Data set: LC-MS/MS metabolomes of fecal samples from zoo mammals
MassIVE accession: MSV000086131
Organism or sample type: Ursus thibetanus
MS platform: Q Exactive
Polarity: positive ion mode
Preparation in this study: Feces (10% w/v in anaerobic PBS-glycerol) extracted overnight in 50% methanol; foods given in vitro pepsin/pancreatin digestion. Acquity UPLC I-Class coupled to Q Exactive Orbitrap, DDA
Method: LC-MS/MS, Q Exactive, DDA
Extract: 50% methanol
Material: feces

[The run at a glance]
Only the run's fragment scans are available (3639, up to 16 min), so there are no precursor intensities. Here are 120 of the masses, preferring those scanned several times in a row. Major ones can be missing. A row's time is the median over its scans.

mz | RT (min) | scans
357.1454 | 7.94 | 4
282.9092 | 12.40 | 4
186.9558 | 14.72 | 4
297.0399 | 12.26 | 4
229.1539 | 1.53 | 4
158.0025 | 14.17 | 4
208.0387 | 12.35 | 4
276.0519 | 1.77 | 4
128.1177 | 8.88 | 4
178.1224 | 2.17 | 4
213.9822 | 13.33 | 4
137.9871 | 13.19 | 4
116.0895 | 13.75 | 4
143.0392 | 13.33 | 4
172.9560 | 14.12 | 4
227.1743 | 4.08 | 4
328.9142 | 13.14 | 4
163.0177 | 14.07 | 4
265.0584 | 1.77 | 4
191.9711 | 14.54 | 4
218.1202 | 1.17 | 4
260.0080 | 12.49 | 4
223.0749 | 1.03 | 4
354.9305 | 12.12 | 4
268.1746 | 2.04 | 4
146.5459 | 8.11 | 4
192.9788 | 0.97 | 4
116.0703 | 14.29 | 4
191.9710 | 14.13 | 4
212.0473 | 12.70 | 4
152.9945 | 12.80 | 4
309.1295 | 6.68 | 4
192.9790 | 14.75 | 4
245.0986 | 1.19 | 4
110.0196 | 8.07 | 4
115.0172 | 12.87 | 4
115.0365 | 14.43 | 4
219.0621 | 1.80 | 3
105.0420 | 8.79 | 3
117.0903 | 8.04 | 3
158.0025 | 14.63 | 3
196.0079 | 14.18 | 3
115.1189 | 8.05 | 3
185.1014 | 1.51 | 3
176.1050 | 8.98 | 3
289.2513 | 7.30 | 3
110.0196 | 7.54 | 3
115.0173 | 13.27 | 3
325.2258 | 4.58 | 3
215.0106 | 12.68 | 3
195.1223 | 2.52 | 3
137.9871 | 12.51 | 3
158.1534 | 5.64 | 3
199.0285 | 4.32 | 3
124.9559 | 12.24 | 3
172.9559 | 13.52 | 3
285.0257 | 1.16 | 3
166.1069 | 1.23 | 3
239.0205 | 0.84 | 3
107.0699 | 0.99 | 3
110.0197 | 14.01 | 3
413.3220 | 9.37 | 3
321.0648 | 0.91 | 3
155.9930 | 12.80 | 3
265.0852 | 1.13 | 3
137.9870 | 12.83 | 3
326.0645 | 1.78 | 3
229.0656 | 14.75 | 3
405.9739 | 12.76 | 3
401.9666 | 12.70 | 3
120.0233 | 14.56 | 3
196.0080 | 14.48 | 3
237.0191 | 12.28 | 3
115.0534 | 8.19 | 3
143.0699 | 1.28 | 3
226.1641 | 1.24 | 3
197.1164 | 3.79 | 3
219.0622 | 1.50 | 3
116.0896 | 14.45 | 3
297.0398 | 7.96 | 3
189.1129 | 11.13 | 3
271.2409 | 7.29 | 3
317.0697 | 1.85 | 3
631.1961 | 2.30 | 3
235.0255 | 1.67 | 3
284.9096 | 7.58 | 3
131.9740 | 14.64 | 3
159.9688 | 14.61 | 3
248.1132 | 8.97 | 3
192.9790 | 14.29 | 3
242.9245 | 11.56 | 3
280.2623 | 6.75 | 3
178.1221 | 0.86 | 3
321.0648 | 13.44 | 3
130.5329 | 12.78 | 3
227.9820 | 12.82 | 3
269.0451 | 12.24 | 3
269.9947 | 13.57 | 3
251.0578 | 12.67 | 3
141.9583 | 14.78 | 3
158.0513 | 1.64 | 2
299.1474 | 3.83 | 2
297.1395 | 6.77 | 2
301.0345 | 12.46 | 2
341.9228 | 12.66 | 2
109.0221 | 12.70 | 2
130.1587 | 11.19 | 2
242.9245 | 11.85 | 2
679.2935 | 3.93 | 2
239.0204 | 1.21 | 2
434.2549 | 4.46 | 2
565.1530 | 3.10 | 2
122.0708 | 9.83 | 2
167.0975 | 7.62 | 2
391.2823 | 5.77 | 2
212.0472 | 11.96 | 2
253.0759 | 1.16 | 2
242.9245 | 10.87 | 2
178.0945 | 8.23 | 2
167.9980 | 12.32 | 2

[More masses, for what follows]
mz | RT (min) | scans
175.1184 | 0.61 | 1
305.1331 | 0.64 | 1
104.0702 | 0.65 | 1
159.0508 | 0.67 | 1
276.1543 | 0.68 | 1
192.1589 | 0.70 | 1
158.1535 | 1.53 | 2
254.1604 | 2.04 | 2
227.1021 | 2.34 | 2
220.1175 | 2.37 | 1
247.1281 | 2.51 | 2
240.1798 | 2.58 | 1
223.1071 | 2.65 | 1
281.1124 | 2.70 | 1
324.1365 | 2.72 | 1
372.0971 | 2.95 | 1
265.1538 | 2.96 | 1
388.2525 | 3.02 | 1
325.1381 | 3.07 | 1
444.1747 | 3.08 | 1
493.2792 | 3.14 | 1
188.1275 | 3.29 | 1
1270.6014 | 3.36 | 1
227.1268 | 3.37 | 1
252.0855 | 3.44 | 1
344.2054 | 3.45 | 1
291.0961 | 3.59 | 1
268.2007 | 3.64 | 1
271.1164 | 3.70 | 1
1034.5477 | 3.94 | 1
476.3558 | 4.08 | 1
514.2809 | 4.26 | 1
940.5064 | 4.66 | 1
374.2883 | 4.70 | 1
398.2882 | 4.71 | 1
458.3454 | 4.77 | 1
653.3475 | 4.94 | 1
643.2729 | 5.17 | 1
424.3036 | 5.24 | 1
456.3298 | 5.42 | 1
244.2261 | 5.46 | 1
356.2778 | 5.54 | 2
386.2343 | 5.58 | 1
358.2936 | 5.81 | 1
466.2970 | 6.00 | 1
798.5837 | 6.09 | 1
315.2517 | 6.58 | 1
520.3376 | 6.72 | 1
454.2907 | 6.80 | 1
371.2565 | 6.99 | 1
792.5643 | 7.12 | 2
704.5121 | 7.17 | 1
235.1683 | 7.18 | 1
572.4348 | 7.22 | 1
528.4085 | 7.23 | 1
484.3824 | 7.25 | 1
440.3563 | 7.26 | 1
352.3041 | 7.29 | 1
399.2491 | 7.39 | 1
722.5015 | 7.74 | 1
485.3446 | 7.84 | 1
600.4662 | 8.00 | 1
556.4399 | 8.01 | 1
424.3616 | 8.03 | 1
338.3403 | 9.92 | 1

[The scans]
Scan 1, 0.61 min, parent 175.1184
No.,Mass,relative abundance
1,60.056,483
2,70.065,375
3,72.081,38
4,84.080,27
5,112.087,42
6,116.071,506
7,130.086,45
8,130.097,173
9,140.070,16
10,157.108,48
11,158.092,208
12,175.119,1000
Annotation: C6H14N4O2, seen as [M+H]+. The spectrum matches Arginine, N=C(N)NCCCC(N)C(=O)O (MSI level 2). Compound class: Organic acids and derivatives / Carboxylic acids and derivatives.
Assigned peaks: 70.065 = C4H8N+ | 72.081 = C4H10N+ | 112.087 = C5H10N3+ loss of CH5NO2 | 116.071 = C5H10NO2+ loss of CH5N3 | 130.097 = C5H12N3O+ loss of CH3NO | 157.108 = C6H13N4O+ loss of H2O | 158.092 = C6H12N3O2+ loss of NH3 | 175.119 = C6H15N4O2+ precursor

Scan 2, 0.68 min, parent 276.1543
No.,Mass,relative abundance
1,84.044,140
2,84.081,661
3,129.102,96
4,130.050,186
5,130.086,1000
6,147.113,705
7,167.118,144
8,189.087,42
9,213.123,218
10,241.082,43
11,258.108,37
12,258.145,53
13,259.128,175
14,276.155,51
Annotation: C11H21N3O5, [M+H]+, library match (level 2). SMILES C(CCCNC(=O)CCC(N)C(=O)O)C(N)C(=O)O. Belongs to Carboxylic acids and derivatives.
Assigned peaks: 84.044 = C4H6NO+ | 84.081 = C5H10N+ | 129.102 = C6H13N2O+ | 130.050 = C5H8NO3+ | 130.086 = C6H12NO2+ | 147.113 = C6H15N2O2+ | 167.118 = C9H15N2O+ | 213.123 = C10H17N2O3+ loss of CH5NO2 | 258.145 = C11H20N3O4+ loss of H2O | 259.128 = C11H19N2O5+ loss of NH3 | 276.155 = C11H22N3O5+ precursor

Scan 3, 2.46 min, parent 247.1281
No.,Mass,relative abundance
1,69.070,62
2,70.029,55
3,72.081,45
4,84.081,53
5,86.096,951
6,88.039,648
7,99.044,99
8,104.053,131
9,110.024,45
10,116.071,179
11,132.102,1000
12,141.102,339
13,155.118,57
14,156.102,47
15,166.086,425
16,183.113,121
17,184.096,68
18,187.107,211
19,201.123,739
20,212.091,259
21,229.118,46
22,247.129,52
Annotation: C10H18N2O5, seen as [M+H]+. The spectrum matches aspartylleucine, CC(C)CC(NC(=O)C(N)CC(=O)O)C(=O)O (MSI level 2). Stereochemistry is not determined. Belongs to Organic acids and derivatives > Carboxylic acids and derivatives.
Assigned peaks: 69.070 = C5H9+ | 70.029 = C3H4NO+ | 72.081 = C4H10N+ | 84.081 = C5H10N+ | 86.096 = C5H12N+ | 88.039 = C3H6NO2+ | 110.024 = C5H4NO2+ | 116.071 = C5H10NO2+ | 132.102 = C6H14NO2+ | 141.102 = C7H13N2O+ | 155.118 = C8H15N2O+ loss of C2H4O4 | 156.102 = C8H14NO2+ loss of C2H5NO3 | 166.086 = C9H12NO2+ | 183.113 = C9H15N2O2+ loss of CH2O2 + H2O | 184.096 = C9H14NO3+ loss of CH5NO2 | 187.107 = C8H15N2O3+ loss of C2H4O2 | 201.123 = C9H17N2O3+ loss of CH2O2 | 212.091 = C10H14NO4+ loss of H2O + NH3 | 229.118 = C10H17N2O4+ loss of H2O | 247.129 = C10H19N2O5+ precursor

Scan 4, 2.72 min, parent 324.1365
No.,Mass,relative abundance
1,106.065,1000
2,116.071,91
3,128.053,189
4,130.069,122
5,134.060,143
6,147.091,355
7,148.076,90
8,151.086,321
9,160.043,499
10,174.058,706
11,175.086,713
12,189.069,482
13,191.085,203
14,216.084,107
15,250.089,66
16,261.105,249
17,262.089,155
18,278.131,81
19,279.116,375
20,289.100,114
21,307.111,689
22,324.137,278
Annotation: Likely CC1(C)SC(CNC(=O)C(N)c2ccccc2)NC1C(=O)O (C15H21N3O3S, [M+H]+). Class: Carboxylic acids and derivatives.
Structure candidates for C15H21N3O3S [M+H]+, most likely first: CC1(C)SC(CNC(=O)C(N)c2ccccc2)NC1C(=O)O, p=0.71 | other, p=0.29
Assigned peaks: 106.065 = C7H8N+ | 116.071 = C5H10NO2+ | 128.053 = C6H10NS+ | 130.069 = C6H12NS+ | 134.060 = C8H8NO+ | 147.091 = C9H11N2+ | 148.076 = C9H10NO+ | 151.086 = C8H11N2O+ | 160.043 = C6H10NO2S+ | 174.058 = C7H12NO2S+ | 175.086 = C10H11N2O+ | 189.069 = C7H13N2O2S+ | 191.085 = C7H15N2O2S+ | 216.084 = C13H14NS+ | 250.089 = C13H16NO2S+ loss of C2H6N2O | 261.105 = C14H17N2OS+ loss of CH5NO2 | 262.089 = C14H16NO2S+ loss of CH6N2O | 278.131 = C14H20N3OS+ loss of CH2O2 | 279.116 = C14H19N2O2S+ loss of CH3NO | 289.100 = C15H17N2O2S+ loss of H2O + NH3 | 307.111 = C15H19N2O3S+ loss of NH3 | 324.137 = C15H22N3O3S+ precursor

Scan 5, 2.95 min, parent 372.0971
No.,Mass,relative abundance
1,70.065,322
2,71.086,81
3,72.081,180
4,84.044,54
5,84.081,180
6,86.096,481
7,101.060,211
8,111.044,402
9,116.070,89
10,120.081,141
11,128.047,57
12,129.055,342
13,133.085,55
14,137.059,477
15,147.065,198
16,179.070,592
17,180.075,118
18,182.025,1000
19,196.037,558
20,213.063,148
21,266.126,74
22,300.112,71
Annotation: [M+Na]+ of C16H19N3O4S; a weak lead is Ampicillin, CC1(C)SC2C(NC(=O)C(N)c3ccccc3)C(=O)N2C1C(=O)O or something close to it.
Assigned peaks: 70.065 = C4H8N+ | 71.086 = C5H11+ | 72.081 = C4H10N+ | 84.044 = C4H6NO+ | 84.081 = C5H10N+ | 86.096 = C5H12N+ | 101.060 = C5H9O2+ | 111.044 = C6H7O2+ | 116.070 = C5H10NO2+ | 120.081 = C8H10N+ | 128.047 = C7H7NNa+ | 129.055 = C6H9O3+ | 137.059 = C8H9O2+ | 147.065 = C6H11O4+ | 179.070 = C10H11O3+ | 182.025 = C6H9NNaO2S+ | 196.037 = C10H7NNaO2+ | 213.063 = C10H10N2NaO2+ | 266.126 = C14H17N3NaO+

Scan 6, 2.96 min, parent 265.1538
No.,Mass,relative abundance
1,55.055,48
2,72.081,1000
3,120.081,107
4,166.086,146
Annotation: [M+H]+ of C14H20N2O3; probably Valylphenylalanine, CC(C)C(N)C(=O)NC(Cc1ccccc1)C(=O)O or a near isomer. Class: Carboxylic acids and derivatives.
Assigned peaks: 55.055 = C4H7+ | 72.081 = C4H10N+ | 120.081 = C8H10N+ | 166.086 = C9H12NO2+ loss of C5H9NO

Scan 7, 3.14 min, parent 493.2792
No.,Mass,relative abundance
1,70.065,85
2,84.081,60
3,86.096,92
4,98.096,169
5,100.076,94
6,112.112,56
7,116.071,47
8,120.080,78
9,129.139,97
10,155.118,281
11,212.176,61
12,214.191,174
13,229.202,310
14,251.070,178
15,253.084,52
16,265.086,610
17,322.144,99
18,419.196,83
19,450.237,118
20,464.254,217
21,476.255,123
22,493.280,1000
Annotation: [M+H]+ of C28H36N4O4; a weak lead is O=C1C2c3cc(ccc3OC2c2ccc(O)cc2)C2CC(O)=NCCCN1CCCCNCCCN2 or something close to it. Class: 2-arylbenzofuran flavonoids.
Structure candidates for C28H36N4O4 [M+H]+, most likely first: O=C1C2c3cc(ccc3OC2c2ccc(O)cc2)C2CC(O)=NCCCN1CCCCNCCCN2, p=0.35 | O=C1CC2NCCCNCCCCN(CCCN1)C(=O)C=Cc1ccc(O)c(c1)Oc1ccc2cc1, p=0.12 | O=C1CC2NCCCNCCCCN(CCCN1)C(=O)C1c3c(cccc32)OC1c1ccc(O)cc1, p=0.11 | O=C1CC2NCCCCNCCCN(CCCN1)C(=O)C1c3cc2ccc3OC1c1ccc(O)cc1, p=0.06 | other, p=0.36
Assigned peaks: 70.065 = C4H8N+ | 84.081 = C5H10N+ | 86.096 = C5H12N+ | 98.096 = C6H12N+ | 100.076 = C5H10NO+ | 112.112 = C7H14N+ | 116.071 = C5H10NO2+ | 120.080 = C8H10N+ | 129.139 = C7H17N2+ | 155.118 = C8H15N2O+ | 212.176 = C11H22N3O+ | 214.191 = C11H24N3O+ | 229.202 = C11H25N4O+ | 251.070 = C16H11O3+ | 265.086 = C17H13O3+ | 322.144 = C20H20NO3+ | 419.196 = C25H27N2O4+ loss of C3H10N2 | 450.237 = C26H32N3O4+ loss of C2H5N | 464.254 = C27H34N3O4+ loss of CH3N | 476.255 = C28H34N3O4+ loss of NH3 | 493.280 = C28H37N4O4+ precursor

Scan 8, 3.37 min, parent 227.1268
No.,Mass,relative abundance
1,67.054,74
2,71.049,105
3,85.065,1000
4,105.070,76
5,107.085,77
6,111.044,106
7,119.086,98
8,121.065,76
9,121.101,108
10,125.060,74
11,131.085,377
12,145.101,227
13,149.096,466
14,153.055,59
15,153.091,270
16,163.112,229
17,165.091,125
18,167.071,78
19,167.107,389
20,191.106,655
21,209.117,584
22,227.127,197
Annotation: C12H18O4, [M+H]+: 12-hydroxyjasmonic acid or an isomer (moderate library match). O=C(O)CC1CCC(=O)C1CC=CCCO. (Lipids and lipid-like molecules / Fatty Acyls).
Assigned peaks: 67.054 = C5H7+ | 71.049 = C4H7O+ | 85.065 = C5H9O+ | 105.070 = C8H9+ | 111.044 = C6H7O2+ | 119.086 = C9H11+ | 125.060 = C7H9O2+ | 131.085 = C10H11+ | 145.101 = C11H13+ | 149.096 = C10H13O+ loss of C2H6O3 | 163.112 = C11H15O+ loss of CH2O2 + H2O | 165.091 = C10H13O2+ loss of C2H6O2 | 167.107 = C10H15O2+ loss of C2H4O2 | 191.106 = C12H15O2+ loss of 2 H2O | 209.117 = C12H17O3+ loss of H2O | 227.127 = C12H19O4+ precursor

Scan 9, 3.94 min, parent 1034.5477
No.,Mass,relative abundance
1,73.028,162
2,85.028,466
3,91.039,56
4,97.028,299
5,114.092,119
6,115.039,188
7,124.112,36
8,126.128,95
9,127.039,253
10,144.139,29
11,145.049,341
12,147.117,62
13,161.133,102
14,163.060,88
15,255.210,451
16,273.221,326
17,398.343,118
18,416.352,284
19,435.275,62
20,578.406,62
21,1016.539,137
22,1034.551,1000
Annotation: Formula C50H83NO21, ion [M+H]+. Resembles Tomatine (CC1CCC2(NC1)OC1CC3C4CCC5CC(OC6OC(CO)C(OC7OC(CO)C(O)C(OC8OCC(O)C(O)C8O)C7OC7OC(CO)C(O)C(O)C7O)C(O)C6O)CCC5(C)C4CCC3(C)C1C2C) but not peak for peak; possibly an isomer. (Lipids and lipid-like molecules / Steroids and steroid derivatives).
Assigned peaks: 73.028 = C3H5O2+ | 85.028 = C4H5O2+ | 91.039 = C3H7O3+ | 97.028 = C5H5O2+ | 114.092 = C6H12NO+ | 115.039 = C5H7O3+ | 124.112 = C8H14N+ | 126.128 = C8H16N+ | 127.039 = C6H7O3+ | 145.049 = C6H9O4+ | 147.117 = C11H15+ | 161.133 = C12H17+ | 163.060 = C6H11O5+ | 255.210 = C19H27+ | 273.221 = C19H29O+ | 398.343 = C27H44NO+ | 416.352 = C27H46NO2+ | 578.406 = C33H56NO7+ | 1016.539 = C50H82NO20+ loss of H2O | 1034.551 = C50H84NO21+ precursor

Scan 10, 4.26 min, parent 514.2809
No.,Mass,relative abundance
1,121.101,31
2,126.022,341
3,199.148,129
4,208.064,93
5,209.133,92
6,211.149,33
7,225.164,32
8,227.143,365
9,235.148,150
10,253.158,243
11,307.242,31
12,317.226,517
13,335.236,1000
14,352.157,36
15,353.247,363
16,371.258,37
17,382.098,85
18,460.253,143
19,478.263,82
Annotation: Tentatively 7-oxo-taurodeoxycholate, CC(CCC(=O)NCCS(=O)(=O)O)C1CCC2C3C(=O)CC4CC(O)CCC4(C)C3CC(O)C12C (C26H43NO7S, [M+H]+). Class: Steroids and steroid derivatives.
Structure candidates for C26H43NO7S [M+H]+, most likely first: 7-oxo-taurodeoxycholate, CC(CCC(=O)NCCS(=O)(=O)O)C1CCC2C3C(=O)CC4CC(O)CCC4(C)C3CC(O)C12C, p=0.52 | other, p=0.48
Assigned peaks: 126.022 = C2H8NO3S+ | 199.148 = C15H19+ | 208.064 = C7H14NO4S+ | 209.133 = C16H17+ | 227.143 = C16H19O+ | 235.148 = C18H19+ | 253.158 = C18H21O+ | 317.226 = C24H29+ | 335.236 = C24H31O+ | 353.247 = C24H33O2+ | 478.263 = C26H40NO5S+ loss of 2 H2O

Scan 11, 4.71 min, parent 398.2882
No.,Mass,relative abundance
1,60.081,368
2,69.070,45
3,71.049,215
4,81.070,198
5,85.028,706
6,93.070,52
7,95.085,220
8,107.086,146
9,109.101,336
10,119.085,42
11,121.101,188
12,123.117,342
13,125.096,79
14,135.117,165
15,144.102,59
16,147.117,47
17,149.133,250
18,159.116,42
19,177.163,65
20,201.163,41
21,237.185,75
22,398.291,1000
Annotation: [M+H]+ of CAR 15:2;O, C22H39NO5 (rule-based lipid annotation).
Assigned peaks: 60.081 = C3H10N+ | 69.070 = C5H9+ | 71.049 = C4H7O+ | 81.070 = C6H9+ | 85.028 = C4H5O2+ | 93.070 = C7H9+ | 95.085 = C7H11+ | 107.086 = C8H11+ | 109.101 = C8H13+ | 119.085 = C9H11+ | 121.101 = C9H13+ | 123.117 = C9H15+ | 125.096 = C8H13O+ | 135.117 = C10H15+ | 144.102 = C7H14NO2+ | 147.117 = C11H15+ | 149.133 = C11H17+ | 159.116 = C12H15+ | 177.163 = C13H21+ | 201.163 = C15H21+ | 237.185 = C15H25O2+ | 398.291 = C22H40NO5+ precursor

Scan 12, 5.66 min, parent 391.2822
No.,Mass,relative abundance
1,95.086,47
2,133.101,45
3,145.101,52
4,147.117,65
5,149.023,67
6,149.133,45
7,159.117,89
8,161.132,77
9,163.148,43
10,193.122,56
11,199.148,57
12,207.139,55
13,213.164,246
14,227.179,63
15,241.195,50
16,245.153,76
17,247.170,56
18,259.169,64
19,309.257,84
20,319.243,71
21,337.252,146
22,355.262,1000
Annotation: [M+H-H2O]+ of cholic acid (C24H40O5); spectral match. CC(CCC(=O)O)C1CCC2C3C(O)CC4CC(O)CCC4(C)C3CC(O)C12C. Class: Lipids and lipid-like molecules / Steroids and steroid derivatives.
Assigned peaks: 95.086 = C7H11+ | 133.101 = C10H13+ | 145.101 = C11H13+ | 147.117 = C11H15+ | 149.023 = C8H5O3+ | 149.133 = C11H17+ | 159.117 = C12H15+ | 161.132 = C12H17+ | 163.148 = C12H19+ | 193.122 = C12H17O2+ | 199.148 = C15H19+ | 207.139 = C13H19O2+ | 213.164 = C16H21+ | 227.179 = C17H23+ | 241.195 = C18H25+ | 245.153 = C16H21O2+ | 247.170 = C16H23O2+ | 259.169 = C17H23O2+ | 309.257 = C23H33+ | 319.243 = C24H31+ | 337.252 = C24H33O+ loss of 3 H2O | 355.262 = C24H35O2+ loss of 2 H2O

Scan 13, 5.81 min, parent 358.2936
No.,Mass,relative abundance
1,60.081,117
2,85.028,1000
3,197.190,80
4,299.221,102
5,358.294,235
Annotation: CAR 13:0, C20H39NO4, [M+H]+; acylcarnitine by its class-specific fragments.
Assigned peaks: 60.081 = C3H10N+ | 85.028 = C4H5O2+ | 197.190 = C13H25O+ | 299.221 = C17H31O4+ loss of C3H9N | 358.294 = C20H40NO4+ precursor

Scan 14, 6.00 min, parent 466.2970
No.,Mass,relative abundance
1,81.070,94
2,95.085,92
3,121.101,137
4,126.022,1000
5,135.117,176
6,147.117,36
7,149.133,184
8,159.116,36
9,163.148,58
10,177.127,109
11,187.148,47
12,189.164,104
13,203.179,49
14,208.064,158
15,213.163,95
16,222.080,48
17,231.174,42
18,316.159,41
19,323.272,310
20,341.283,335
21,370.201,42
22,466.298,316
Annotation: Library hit: Taurolithocholic acid; C26H45NO5S; [M+H-H2O]+; CC(CCC(O)=NCCS(=O)(=O)O)C1CCC2C3CCC4CC(O)CCC4(C)C3CCC12C. Compound class: Steroids and steroid derivatives.
Assigned peaks: 81.070 = C6H9+ | 95.085 = C7H11+ | 121.101 = C9H13+ | 126.022 = C2H8NO3S+ | 135.117 = C10H15+ | 147.117 = C11H15+ | 149.133 = C11H17+ | 163.148 = C12H19+ | 177.127 = C12H17O+ | 187.148 = C14H19+ | 189.164 = C14H21+ | 203.179 = C15H23+ | 208.064 = C7H14NO4S+ | 213.163 = C16H21+ | 222.080 = C8H16NO4S+ | 231.174 = C16H23O+ | 323.272 = C24H35+ | 341.283 = C24H37O+ | 466.298 = C26H44NO4S+ precursor

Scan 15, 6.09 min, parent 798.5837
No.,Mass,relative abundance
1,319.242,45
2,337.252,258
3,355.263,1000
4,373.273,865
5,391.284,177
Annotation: [2M+NH4]+ of C24H38O4; a weak lead is 12-Ketolithocholic acid, CC(CCC(=O)O)C1CCC2C3CCC4CC(O)CCC4(C)C3CC(=O)C12C or something close to it. Class: Steroids and steroid derivatives. Another ion of the same compound would help confirm this.
Assigned peaks: 319.242 = C24H31+ | 337.252 = C24H33O+ | 355.263 = C24H35O2+ | 373.273 = C24H37O3+ | 391.284 = C24H39O4+

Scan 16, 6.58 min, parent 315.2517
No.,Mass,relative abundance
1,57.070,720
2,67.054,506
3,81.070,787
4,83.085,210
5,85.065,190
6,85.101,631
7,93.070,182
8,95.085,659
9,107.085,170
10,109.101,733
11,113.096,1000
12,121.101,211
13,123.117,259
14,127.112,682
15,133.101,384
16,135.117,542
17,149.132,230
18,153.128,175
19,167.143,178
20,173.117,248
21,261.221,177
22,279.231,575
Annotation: Tentatively the lipid FA 18:1;O2 (C18H34O4, [M+H]+).
Assigned peaks: 57.070 = C4H9+ | 67.054 = C5H7+ | 81.070 = C6H9+ | 83.085 = C6H11+ | 85.065 = C5H9O+ | 85.101 = C6H13+ | 93.070 = C7H9+ | 95.085 = C7H11+ | 107.085 = C8H11+ | 109.101 = C8H13+ | 113.096 = C7H13O+ | 121.101 = C9H13+ | 123.117 = C9H15+ | 127.112 = C8H15O+ | 133.101 = C10H13+ | 135.117 = C10H15+ | 149.132 = C11H17+ | 153.128 = C10H17O+ | 167.143 = C11H19O+ | 173.117 = C9H17O3+ | 261.221 = C18H29O+ loss of 3 H2O | 279.231 = C18H31O2+ loss of 2 H2O

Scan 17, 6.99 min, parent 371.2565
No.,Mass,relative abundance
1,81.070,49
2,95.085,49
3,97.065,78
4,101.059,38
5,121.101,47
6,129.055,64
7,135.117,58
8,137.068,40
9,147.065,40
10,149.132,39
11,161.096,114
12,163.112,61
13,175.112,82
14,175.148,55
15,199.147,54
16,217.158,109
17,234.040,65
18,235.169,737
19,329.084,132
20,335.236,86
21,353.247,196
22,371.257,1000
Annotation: Tentatively 3-oxochola-4,6-dien-24-oate, CC(CCC(=O)O)C1CCC2C3C=CC4=CC(=O)CCC4(C)C3CCC12C (C24H34O3, [M+H]+). Class: Steroids and steroid derivatives.
Structure candidates for C24H34O3 [M+H]+, most likely first: 3-oxochola-4,6-dien-24-oate, CC(CCC(=O)O)C1CCC2C3C=CC4=CC(=O)CCC4(C)C3CCC12C, p=0.63 | CC(CCC(=O)O)C1CCC2C3C=CC4=CCCC(=O)C4(C)C3CCC12C, p=0.08 | CC(CC(=O)O)C1CCC2C3C=CC4=CC(=O)CC(C)C4(C)C3CCC12C, p=0.05 | other, p=0.24
Assigned peaks: 81.070 = C6H9+ | 95.085 = C7H11+ | 97.065 = C6H9O+ | 101.059 = C5H9O2+ | 121.101 = C9H13+ | 129.055 = C6H9O3+ | 135.117 = C10H15+ | 149.132 = C11H17+ | 161.096 = C11H13O+ | 163.112 = C11H15O+ | 175.112 = C12H15O+ | 175.148 = C13H19+ | 199.147 = C15H19+ | 217.158 = C15H21O+ | 235.169 = C15H23O2+ | 335.236 = C24H31O+ loss of 2 H2O | 353.247 = C24H33O2+ loss of H2O | 371.257 = C24H35O3+ precursor

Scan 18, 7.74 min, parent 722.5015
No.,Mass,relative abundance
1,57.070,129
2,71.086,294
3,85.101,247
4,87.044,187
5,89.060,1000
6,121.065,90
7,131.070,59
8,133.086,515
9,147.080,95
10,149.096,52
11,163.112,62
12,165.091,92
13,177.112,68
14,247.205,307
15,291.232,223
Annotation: [M+NH4]+ of C37H68O12; a weak lead is CCCCCCCCCc1ccc(OCCOCCOCCOCCOCCOCCOCCOCCOCCOCCOCCO)cc1 or something close to it. Class: Phenol ethers.
Structure candidates for C37H68O12 [M+NH4]+, most likely first: CCCCCCCCCc1ccc(OCCOCCOCCOCCOCCOCCOCCOCCOCCOCCOCCO)cc1, p=0.37 | CCCCCCC(C)(C)c1ccc(OCCOCCOCCOCCOCCOCCOCCOCCOCCOCCOCCO)cc1, p=0.11 | CCC(C)CCC(CC)c1ccc(OCCOCCOCCOCCOCCOCCOCCOCCOCCOCCOCCO)cc1, p=0.06 | other, p=0.46
Assigned peaks: 57.070 = C4H9+ | 71.086 = C5H11+ | 85.101 = C6H13+ | 87.044 = C4H7O2+ | 89.060 = C4H9O2+ | 121.065 = C8H9O+ | 131.070 = C6H11O3+ | 133.086 = C6H13O3+ | 147.080 = C10H11O+ | 149.096 = C10H13O+ | 163.112 = C11H15O+ | 165.091 = C10H13O2+ | 177.112 = C8H17O4+ | 247.205 = C17H27O+ | 291.232 = C19H31O2+

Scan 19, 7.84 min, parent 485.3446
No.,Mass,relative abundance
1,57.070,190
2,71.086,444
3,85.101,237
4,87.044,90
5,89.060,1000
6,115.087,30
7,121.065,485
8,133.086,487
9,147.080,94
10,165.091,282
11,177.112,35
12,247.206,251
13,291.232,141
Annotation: [M+H]+ of C27H48O7; a weak lead is CCCCCCCCCc1ccc(OCCOCCOCCOCCOCCOCCO)cc1 or something close to it. Class: Phenol ethers.
Structure candidates for C27H48O7 [M+H]+, most likely first: CCCCCCCCCc1ccc(OCCOCCOCCOCCOCCOCCO)cc1, p=0.32 | CCCCCCC(C)(C)c1ccc(OCCOCCOCCOCCOCCOCCO)cc1, p=0.12 | CCC(C)CCC(CC)c1ccc(OCCOCCOCCOCCOCCOCCO)cc1, p=0.04 | other, p=0.52
Assigned peaks: 57.070 = C4H9+ | 71.086 = C5H11+ | 85.101 = C6H13+ | 87.044 = C4H7O2+ | 121.065 = C8H9O+ | 147.080 = C10H11O+ | 165.091 = C10H13O2+ | 247.206 = C17H27O+ | 291.232 = C19H31O2+

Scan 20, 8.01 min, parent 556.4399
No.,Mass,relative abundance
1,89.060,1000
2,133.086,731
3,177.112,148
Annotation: [M+NH4]+ of C28H58O9; probably Octaethylene glycol monododecyl ether, CCCCCCCCCCCCOCCOCCOCCOCCOCCOCCOCCOCCO or a near isomer. Class: Organooxygen compounds.
Assigned peaks: 89.060 = C4H9O2+ | 133.086 = C6H13O3+ | 177.112 = C8H17O4+

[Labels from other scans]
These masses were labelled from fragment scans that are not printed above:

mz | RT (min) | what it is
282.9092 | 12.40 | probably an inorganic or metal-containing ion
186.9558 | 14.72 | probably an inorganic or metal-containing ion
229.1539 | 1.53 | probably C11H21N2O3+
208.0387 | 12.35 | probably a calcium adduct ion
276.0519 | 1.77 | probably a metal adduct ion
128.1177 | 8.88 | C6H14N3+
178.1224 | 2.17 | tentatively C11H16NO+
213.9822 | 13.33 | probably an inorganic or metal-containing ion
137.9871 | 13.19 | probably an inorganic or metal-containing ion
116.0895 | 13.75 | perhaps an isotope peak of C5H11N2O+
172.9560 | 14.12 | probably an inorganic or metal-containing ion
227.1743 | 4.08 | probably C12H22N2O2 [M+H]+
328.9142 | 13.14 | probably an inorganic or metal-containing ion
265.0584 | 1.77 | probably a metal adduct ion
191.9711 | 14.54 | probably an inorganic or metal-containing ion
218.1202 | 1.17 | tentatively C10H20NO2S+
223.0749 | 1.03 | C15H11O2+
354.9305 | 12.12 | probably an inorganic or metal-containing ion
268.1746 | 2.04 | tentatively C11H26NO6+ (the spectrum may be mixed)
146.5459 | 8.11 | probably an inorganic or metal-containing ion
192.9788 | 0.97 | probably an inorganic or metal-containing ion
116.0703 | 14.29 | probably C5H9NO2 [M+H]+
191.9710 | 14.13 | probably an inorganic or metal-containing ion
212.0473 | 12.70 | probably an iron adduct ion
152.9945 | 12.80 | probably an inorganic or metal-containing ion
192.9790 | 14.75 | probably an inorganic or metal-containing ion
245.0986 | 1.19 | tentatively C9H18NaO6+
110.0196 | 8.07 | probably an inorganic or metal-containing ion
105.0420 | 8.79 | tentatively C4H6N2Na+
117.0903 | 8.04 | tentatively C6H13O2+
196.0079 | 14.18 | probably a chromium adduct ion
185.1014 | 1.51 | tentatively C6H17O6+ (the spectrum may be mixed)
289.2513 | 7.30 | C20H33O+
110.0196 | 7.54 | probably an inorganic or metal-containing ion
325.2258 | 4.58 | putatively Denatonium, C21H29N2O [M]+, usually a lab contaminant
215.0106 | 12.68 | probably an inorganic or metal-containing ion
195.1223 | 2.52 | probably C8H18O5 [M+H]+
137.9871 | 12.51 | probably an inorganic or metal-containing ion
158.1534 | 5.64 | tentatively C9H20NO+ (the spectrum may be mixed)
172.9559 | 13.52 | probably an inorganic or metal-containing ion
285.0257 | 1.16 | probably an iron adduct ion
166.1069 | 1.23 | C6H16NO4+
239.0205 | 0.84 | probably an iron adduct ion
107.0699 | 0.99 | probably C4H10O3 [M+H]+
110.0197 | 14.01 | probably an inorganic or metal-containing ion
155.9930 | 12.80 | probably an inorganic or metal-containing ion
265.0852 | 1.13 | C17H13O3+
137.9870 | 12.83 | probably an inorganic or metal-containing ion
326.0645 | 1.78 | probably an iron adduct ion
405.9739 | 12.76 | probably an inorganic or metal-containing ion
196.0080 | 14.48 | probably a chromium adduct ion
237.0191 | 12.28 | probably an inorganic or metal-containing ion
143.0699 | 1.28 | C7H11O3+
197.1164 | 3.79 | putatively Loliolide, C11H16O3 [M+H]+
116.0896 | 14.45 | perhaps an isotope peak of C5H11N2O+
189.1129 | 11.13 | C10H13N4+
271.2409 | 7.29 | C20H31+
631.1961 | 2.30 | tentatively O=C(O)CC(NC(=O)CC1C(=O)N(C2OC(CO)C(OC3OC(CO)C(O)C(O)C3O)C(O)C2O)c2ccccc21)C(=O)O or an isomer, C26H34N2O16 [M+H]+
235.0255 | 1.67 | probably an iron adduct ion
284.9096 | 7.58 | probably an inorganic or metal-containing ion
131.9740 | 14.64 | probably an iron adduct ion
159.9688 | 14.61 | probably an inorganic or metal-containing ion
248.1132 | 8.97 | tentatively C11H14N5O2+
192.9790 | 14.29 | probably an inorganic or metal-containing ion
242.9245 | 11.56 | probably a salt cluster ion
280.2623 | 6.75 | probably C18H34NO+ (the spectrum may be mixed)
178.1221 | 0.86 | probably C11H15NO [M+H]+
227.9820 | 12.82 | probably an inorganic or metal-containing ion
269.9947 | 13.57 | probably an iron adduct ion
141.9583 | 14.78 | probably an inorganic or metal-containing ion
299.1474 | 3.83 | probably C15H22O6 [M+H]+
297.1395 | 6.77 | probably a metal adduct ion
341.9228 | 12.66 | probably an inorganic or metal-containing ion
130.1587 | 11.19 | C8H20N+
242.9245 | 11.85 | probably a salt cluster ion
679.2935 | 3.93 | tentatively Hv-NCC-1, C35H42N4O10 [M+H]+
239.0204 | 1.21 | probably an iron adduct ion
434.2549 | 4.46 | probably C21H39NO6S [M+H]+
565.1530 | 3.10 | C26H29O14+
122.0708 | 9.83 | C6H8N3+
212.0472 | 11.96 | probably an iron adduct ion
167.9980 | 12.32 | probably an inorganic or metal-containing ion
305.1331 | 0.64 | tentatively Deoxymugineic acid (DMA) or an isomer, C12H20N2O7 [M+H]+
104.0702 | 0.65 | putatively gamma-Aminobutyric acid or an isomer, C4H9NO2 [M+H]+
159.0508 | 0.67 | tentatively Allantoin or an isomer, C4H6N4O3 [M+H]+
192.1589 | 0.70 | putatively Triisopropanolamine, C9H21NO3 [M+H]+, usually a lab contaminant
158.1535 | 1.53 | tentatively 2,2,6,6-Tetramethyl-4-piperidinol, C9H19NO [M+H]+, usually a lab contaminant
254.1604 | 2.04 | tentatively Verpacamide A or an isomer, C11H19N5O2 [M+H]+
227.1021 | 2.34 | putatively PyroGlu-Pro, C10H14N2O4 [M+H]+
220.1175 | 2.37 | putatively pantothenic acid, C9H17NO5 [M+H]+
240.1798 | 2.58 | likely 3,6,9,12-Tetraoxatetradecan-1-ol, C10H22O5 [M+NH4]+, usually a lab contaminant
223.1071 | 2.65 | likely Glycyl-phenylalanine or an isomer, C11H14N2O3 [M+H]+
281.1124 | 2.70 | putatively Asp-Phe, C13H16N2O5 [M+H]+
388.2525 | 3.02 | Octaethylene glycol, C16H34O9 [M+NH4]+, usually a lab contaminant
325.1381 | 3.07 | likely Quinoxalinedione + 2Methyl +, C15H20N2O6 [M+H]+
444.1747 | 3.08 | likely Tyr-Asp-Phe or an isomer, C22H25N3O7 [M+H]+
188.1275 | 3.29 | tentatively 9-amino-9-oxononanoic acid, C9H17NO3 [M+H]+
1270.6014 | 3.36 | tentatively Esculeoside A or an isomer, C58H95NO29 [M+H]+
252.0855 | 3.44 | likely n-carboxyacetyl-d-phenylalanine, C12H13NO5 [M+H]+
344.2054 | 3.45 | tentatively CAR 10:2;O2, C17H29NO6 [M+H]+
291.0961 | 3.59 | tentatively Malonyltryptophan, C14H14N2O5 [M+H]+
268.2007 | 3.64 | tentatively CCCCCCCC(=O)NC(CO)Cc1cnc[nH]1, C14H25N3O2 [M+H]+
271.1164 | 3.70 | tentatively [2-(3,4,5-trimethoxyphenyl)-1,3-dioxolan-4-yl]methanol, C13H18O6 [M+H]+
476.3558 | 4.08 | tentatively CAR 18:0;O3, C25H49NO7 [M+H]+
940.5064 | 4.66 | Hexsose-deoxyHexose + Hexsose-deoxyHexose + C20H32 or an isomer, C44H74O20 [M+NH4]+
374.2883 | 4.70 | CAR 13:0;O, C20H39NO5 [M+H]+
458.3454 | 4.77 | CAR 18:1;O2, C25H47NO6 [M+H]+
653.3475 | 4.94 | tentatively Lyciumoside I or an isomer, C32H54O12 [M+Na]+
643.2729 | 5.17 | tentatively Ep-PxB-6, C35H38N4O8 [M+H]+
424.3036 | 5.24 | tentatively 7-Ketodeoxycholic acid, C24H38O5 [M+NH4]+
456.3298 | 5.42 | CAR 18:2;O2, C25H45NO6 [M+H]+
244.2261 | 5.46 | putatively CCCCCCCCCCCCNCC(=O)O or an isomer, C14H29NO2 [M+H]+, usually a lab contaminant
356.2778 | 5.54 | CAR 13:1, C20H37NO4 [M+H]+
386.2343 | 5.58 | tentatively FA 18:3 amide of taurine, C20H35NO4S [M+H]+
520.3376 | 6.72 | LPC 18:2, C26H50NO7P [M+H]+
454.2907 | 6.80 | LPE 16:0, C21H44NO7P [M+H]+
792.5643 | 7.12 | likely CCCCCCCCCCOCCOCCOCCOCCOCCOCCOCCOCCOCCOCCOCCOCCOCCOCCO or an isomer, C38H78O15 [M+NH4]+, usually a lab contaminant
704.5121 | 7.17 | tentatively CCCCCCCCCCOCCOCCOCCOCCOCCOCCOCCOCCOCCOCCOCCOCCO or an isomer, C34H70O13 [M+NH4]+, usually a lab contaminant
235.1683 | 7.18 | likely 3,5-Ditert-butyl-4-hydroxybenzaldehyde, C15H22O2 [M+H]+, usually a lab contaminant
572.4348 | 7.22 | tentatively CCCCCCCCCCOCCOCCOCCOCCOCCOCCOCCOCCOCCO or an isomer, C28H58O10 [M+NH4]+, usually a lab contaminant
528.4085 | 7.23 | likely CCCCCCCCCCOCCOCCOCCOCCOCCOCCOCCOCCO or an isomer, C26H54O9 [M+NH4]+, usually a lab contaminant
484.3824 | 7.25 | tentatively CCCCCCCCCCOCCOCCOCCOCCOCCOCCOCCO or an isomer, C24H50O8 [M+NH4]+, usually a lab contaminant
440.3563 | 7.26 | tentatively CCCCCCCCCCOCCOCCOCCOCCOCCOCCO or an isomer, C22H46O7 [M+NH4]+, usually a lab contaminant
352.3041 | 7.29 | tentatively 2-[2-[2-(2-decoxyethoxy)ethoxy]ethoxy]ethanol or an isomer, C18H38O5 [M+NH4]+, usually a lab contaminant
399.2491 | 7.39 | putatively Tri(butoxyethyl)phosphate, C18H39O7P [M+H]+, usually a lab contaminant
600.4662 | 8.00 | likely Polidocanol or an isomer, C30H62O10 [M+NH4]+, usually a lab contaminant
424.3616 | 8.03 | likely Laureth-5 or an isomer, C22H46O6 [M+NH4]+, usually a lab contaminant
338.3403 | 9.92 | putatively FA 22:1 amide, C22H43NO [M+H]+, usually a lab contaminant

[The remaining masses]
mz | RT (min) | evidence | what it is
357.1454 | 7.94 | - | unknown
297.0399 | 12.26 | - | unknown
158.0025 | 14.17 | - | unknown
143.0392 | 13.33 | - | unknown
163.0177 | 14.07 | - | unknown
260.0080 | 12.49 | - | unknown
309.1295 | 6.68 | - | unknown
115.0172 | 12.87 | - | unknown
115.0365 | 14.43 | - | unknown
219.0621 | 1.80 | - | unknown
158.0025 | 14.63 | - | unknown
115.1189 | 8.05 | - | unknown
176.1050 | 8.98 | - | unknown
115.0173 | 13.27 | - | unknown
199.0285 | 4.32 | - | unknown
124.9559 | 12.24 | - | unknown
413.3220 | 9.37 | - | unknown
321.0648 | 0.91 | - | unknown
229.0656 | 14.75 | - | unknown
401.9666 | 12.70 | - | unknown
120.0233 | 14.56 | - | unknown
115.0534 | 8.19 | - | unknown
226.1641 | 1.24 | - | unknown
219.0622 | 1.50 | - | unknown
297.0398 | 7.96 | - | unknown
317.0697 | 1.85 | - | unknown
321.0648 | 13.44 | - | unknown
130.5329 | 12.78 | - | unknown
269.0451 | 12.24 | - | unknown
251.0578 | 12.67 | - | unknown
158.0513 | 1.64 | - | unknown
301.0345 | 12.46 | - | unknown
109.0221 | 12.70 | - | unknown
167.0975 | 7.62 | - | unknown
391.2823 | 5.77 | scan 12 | putatively cholic acid, C24H40O5 [M+H-H2O]+
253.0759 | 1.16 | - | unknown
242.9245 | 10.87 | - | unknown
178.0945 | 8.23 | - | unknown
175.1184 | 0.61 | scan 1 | putatively Arginine, C6H14N4O2 [M+H]+
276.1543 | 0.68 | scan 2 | putatively NC(CCCCNC(=O)CCC(N)C(=O)O)C(=O)O, C11H21N3O5 [M+H]+
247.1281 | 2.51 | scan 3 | putatively aspartylleucine or an isomer, C10H18N2O5 [M+H]+
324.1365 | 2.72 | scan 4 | likely CC1(C)SC(CNC(=O)C(N)c2ccccc2)NC1C(=O)O, C15H21N3O3S [M+H]+
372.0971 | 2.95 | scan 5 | tentatively Ampicillin or an isomer, C16H19N3O4S [M+Na]+
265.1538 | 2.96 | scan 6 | likely Valylphenylalanine or an isomer, C14H20N2O3 [M+H]+
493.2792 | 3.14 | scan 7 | tentatively O=C1C2c3cc(ccc3OC2c2ccc(O)cc2)C2CC(O)=NCCCN1CCCCNCCCN2 or an isomer, C28H36N4O4 [M+H]+
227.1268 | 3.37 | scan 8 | tentatively 12-hydroxyjasmonic acid or an isomer, C12H18O4 [M+H]+
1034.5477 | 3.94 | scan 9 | tentatively Tomatine or an isomer, C50H83NO21 [M+H]+
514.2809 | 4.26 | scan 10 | tentatively 7-oxo-taurodeoxycholate, C26H43NO7S [M+H]+
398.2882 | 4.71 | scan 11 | CAR 15:2;O, C22H39NO5 [M+H]+
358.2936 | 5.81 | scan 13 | CAR 13:0, C20H39NO4 [M+H]+
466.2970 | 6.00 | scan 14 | putatively Taurolithocholic acid, C26H45NO5S [M+H-H2O]+
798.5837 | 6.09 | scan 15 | tentatively 12-Ketolithocholic acid or an isomer, C24H38O4 [2M+NH4]+
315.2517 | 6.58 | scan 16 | tentatively FA 18:1;O2, C18H34O4 [M+H]+
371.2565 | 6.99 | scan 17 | tentatively 3-oxochola-4,6-dien-24-oate, C24H34O3 [M+H]+
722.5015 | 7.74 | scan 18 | tentatively CCCCCCCCCc1ccc(OCCOCCOCCOCCOCCOCCOCCOCCOCCOCCOCCO)cc1 or an isomer, C37H68O12 [M+NH4]+, usually a lab contaminant
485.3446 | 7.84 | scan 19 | tentatively CCCCCCCCCc1ccc(OCCOCCOCCOCCOCCOCCO)cc1 or an isomer, C27H48O7 [M+H]+, usually a lab contaminant
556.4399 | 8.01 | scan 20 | likely Octaethylene glycol monododecyl ether or an isomer, C28H58O9 [M+NH4]+, usually a lab contaminant

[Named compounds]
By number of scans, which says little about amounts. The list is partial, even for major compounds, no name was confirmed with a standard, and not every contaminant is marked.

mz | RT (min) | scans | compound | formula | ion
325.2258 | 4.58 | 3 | putatively Denatonium, usually a lab contaminant | C21H29N2O | [M]+
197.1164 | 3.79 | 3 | putatively Loliolide | C11H16O3 | [M+H]+
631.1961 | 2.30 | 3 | tentatively O=C(O)CC(NC(=O)CC1C(=O)N(C2OC(CO)C(OC3OC(CO)C(O)C(O)C3O)C(O)C2O)c2ccccc21)C(=O)O or an isomer | C26H34N2O16 | [M+H]+
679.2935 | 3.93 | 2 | tentatively Hv-NCC-1 | C35H42N4O10 | [M+H]+
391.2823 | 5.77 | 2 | putatively cholic acid | C24H40O5 | [M+H-H2O]+
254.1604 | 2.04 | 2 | tentatively Verpacamide A or an isomer | C11H19N5O2 | [M+H]+
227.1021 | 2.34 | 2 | putatively PyroGlu-Pro | C10H14N2O4 | [M+H]+
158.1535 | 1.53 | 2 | tentatively 2,2,6,6-Tetramethyl-4-piperidinol, usually a lab contaminant | C9H19NO | [M+H]+
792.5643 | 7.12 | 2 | likely CCCCCCCCCCOCCOCCOCCOCCOCCOCCOCCOCCOCCOCCOCCOCCOCCOCCO or an isomer, usually a lab contaminant | C38H78O15 | [M+NH4]+
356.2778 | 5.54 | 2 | CAR 13:1 | C20H37NO4 | [M+H]+
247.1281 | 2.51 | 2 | putatively aspartylleucine or an isomer | C10H18N2O5 | [M+H]+
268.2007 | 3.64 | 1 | tentatively CCCCCCCC(=O)NC(CO)Cc1cnc[nH]1 | C14H25N3O2 | [M+H]+
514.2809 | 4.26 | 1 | tentatively 7-oxo-taurodeoxycholate | C26H43NO7S | [M+H]+
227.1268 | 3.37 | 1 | tentatively 12-hydroxyjasmonic acid or an isomer | C12H18O4 | [M+H]+
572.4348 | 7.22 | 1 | tentatively CCCCCCCCCCOCCOCCOCCOCCOCCOCCOCCOCCOCCO or an isomer, usually a lab contaminant | C28H58O10 | [M+NH4]+
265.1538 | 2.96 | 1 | likely Valylphenylalanine or an isomer | C14H20N2O3 | [M+H]+
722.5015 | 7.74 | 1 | tentatively CCCCCCCCCc1ccc(OCCOCCOCCOCCOCCOCCOCCOCCOCCOCCOCCO)cc1 or an isomer, usually a lab contaminant | C37H68O12 | [M+NH4]+
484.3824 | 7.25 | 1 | tentatively CCCCCCCCCCOCCOCCOCCOCCOCCOCCOCCO or an isomer, usually a lab contaminant | C24H50O8 | [M+NH4]+
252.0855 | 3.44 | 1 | likely n-carboxyacetyl-d-phenylalanine | C12H13NO5 | [M+H]+
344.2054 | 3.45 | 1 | tentatively CAR 10:2;O2 | C17H29NO6 | [M+H]+
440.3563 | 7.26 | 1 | tentatively CCCCCCCCCCOCCOCCOCCOCCOCCOCCO or an isomer, usually a lab contaminant | C22H46O7 | [M+NH4]+
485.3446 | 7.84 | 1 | tentatively CCCCCCCCCc1ccc(OCCOCCOCCOCCOCCOCCO)cc1 or an isomer, usually a lab contaminant | C27H48O7 | [M+H]+
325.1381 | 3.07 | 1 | likely Quinoxalinedione + 2Methyl + | C15H20N2O6 | [M+H]+
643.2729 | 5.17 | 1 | tentatively Ep-PxB-6 | C35H38N4O8 | [M+H]+
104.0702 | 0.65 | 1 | putatively gamma-Aminobutyric acid or an isomer | C4H9NO2 | [M+H]+
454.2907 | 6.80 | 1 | LPE 16:0 | C21H44NO7P | [M+H]+
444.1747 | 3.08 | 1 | likely Tyr-Asp-Phe or an isomer | C22H25N3O7 | [M+H]+
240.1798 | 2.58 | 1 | likely 3,6,9,12-Tetraoxatetradecan-1-ol, usually a lab contaminant | C10H22O5 | [M+NH4]+
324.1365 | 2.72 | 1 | likely CC1(C)SC(CNC(=O)C(N)c2ccccc2)NC1C(=O)O | C15H21N3O3S | [M+H]+
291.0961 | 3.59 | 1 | tentatively Malonyltryptophan | C14H14N2O5 | [M+H]+
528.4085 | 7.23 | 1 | likely CCCCCCCCCCOCCOCCOCCOCCOCCOCCOCCOCCO or an isomer, usually a lab contaminant | C26H54O9 | [M+NH4]+
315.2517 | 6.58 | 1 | tentatively FA 18:1;O2 | C18H34O4 | [M+H]+
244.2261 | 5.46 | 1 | putatively CCCCCCCCCCCCNCC(=O)O or an isomer, usually a lab contaminant | C14H29NO2 | [M+H]+
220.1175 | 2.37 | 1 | putatively pantothenic acid | C9H17NO5 | [M+H]+
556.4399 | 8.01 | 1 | likely Octaethylene glycol monododecyl ether or an isomer, usually a lab contaminant | C28H58O9 | [M+NH4]+
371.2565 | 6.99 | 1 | tentatively 3-oxochola-4,6-dien-24-oate | C24H34O3 | [M+H]+
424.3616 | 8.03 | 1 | likely Laureth-5 or an isomer, usually a lab contaminant | C22H46O6 | [M+NH4]+
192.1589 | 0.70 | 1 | putatively Triisopropanolamine, usually a lab contaminant | C9H21NO3 | [M+H]+
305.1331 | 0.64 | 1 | tentatively Deoxymugineic acid (DMA) or an isomer | C12H20N2O7 | [M+H]+
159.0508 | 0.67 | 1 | tentatively Allantoin or an isomer | C4H6N4O3 | [M+H]+
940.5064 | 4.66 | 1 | Hexsose-deoxyHexose + Hexsose-deoxyHexose + C20H32 or an isomer | C44H74O20 | [M+NH4]+
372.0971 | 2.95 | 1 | tentatively Ampicillin or an isomer | C16H19N3O4S | [M+Na]+
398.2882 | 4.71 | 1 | CAR 15:2;O | C22H39NO5 | [M+H]+
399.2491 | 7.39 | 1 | putatively Tri(butoxyethyl)phosphate, usually a lab contaminant | C18H39O7P | [M+H]+
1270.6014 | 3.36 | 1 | tentatively Esculeoside A or an isomer | C58H95NO29 | [M+H]+
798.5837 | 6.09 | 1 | tentatively 12-Ketolithocholic acid or an isomer | C24H38O4 | [2M+NH4]+
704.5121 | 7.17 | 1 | tentatively CCCCCCCCCCOCCOCCOCCOCCOCCOCCOCCOCCOCCOCCOCCOCCO or an isomer, usually a lab contaminant | C34H70O13 | [M+NH4]+
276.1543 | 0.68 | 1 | putatively NC(CCCCNC(=O)CCC(N)C(=O)O)C(=O)O | C11H21N3O5 | [M+H]+
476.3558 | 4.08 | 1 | tentatively CAR 18:0;O3 | C25H49NO7 | [M+H]+
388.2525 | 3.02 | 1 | Octaethylene glycol, usually a lab contaminant | C16H34O9 | [M+NH4]+
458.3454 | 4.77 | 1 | CAR 18:1;O2 | C25H47NO6 | [M+H]+
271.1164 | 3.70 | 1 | tentatively [2-(3,4,5-trimethoxyphenyl)-1,3-dioxolan-4-yl]methanol | C13H18O6 | [M+H]+
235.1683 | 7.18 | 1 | likely 3,5-Ditert-butyl-4-hydroxybenzaldehyde, usually a lab contaminant | C15H22O2 | [M+H]+
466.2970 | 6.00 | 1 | putatively Taurolithocholic acid | C26H45NO5S | [M+H-H2O]+
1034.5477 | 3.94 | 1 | tentatively Tomatine or an isomer | C50H83NO21 | [M+H]+
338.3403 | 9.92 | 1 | putatively FA 22:1 amide, usually a lab contaminant | C22H43NO | [M+H]+
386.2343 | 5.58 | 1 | tentatively FA 18:3 amide of taurine | C20H35NO4S | [M+H]+
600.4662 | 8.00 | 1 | likely Polidocanol or an isomer, usually a lab contaminant | C30H62O10 | [M+NH4]+
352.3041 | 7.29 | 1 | tentatively 2-[2-[2-(2-decoxyethoxy)ethoxy]ethoxy]ethanol or an isomer, usually a lab contaminant | C18H38O5 | [M+NH4]+
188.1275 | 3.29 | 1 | tentatively 9-amino-9-oxononanoic acid | C9H17NO3 | [M+H]+
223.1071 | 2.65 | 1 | likely Glycyl-phenylalanine or an isomer | C11H14N2O3 | [M+H]+
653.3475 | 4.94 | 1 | tentatively Lyciumoside I or an isomer | C32H54O12 | [M+Na]+
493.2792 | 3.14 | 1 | tentatively O=C1C2c3cc(ccc3OC2c2ccc(O)cc2)C2CC(O)=NCCCN1CCCCNCCCN2 or an isomer | C28H36N4O4 | [M+H]+
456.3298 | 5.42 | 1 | CAR 18:2;O2 | C25H45NO6 | [M+H]+
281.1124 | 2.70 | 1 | putatively Asp-Phe | C13H16N2O5 | [M+H]+
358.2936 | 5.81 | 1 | CAR 13:0 | C20H39NO4 | [M+H]+
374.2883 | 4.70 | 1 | CAR 13:0;O | C20H39NO5 | [M+H]+
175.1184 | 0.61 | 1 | putatively Arginine | C6H14N4O2 | [M+H]+
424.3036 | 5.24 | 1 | tentatively 7-Ketodeoxycholic acid | C24H38O5 | [M+NH4]+
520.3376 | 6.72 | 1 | LPC 18:2 | C26H50NO7P | [M+H]+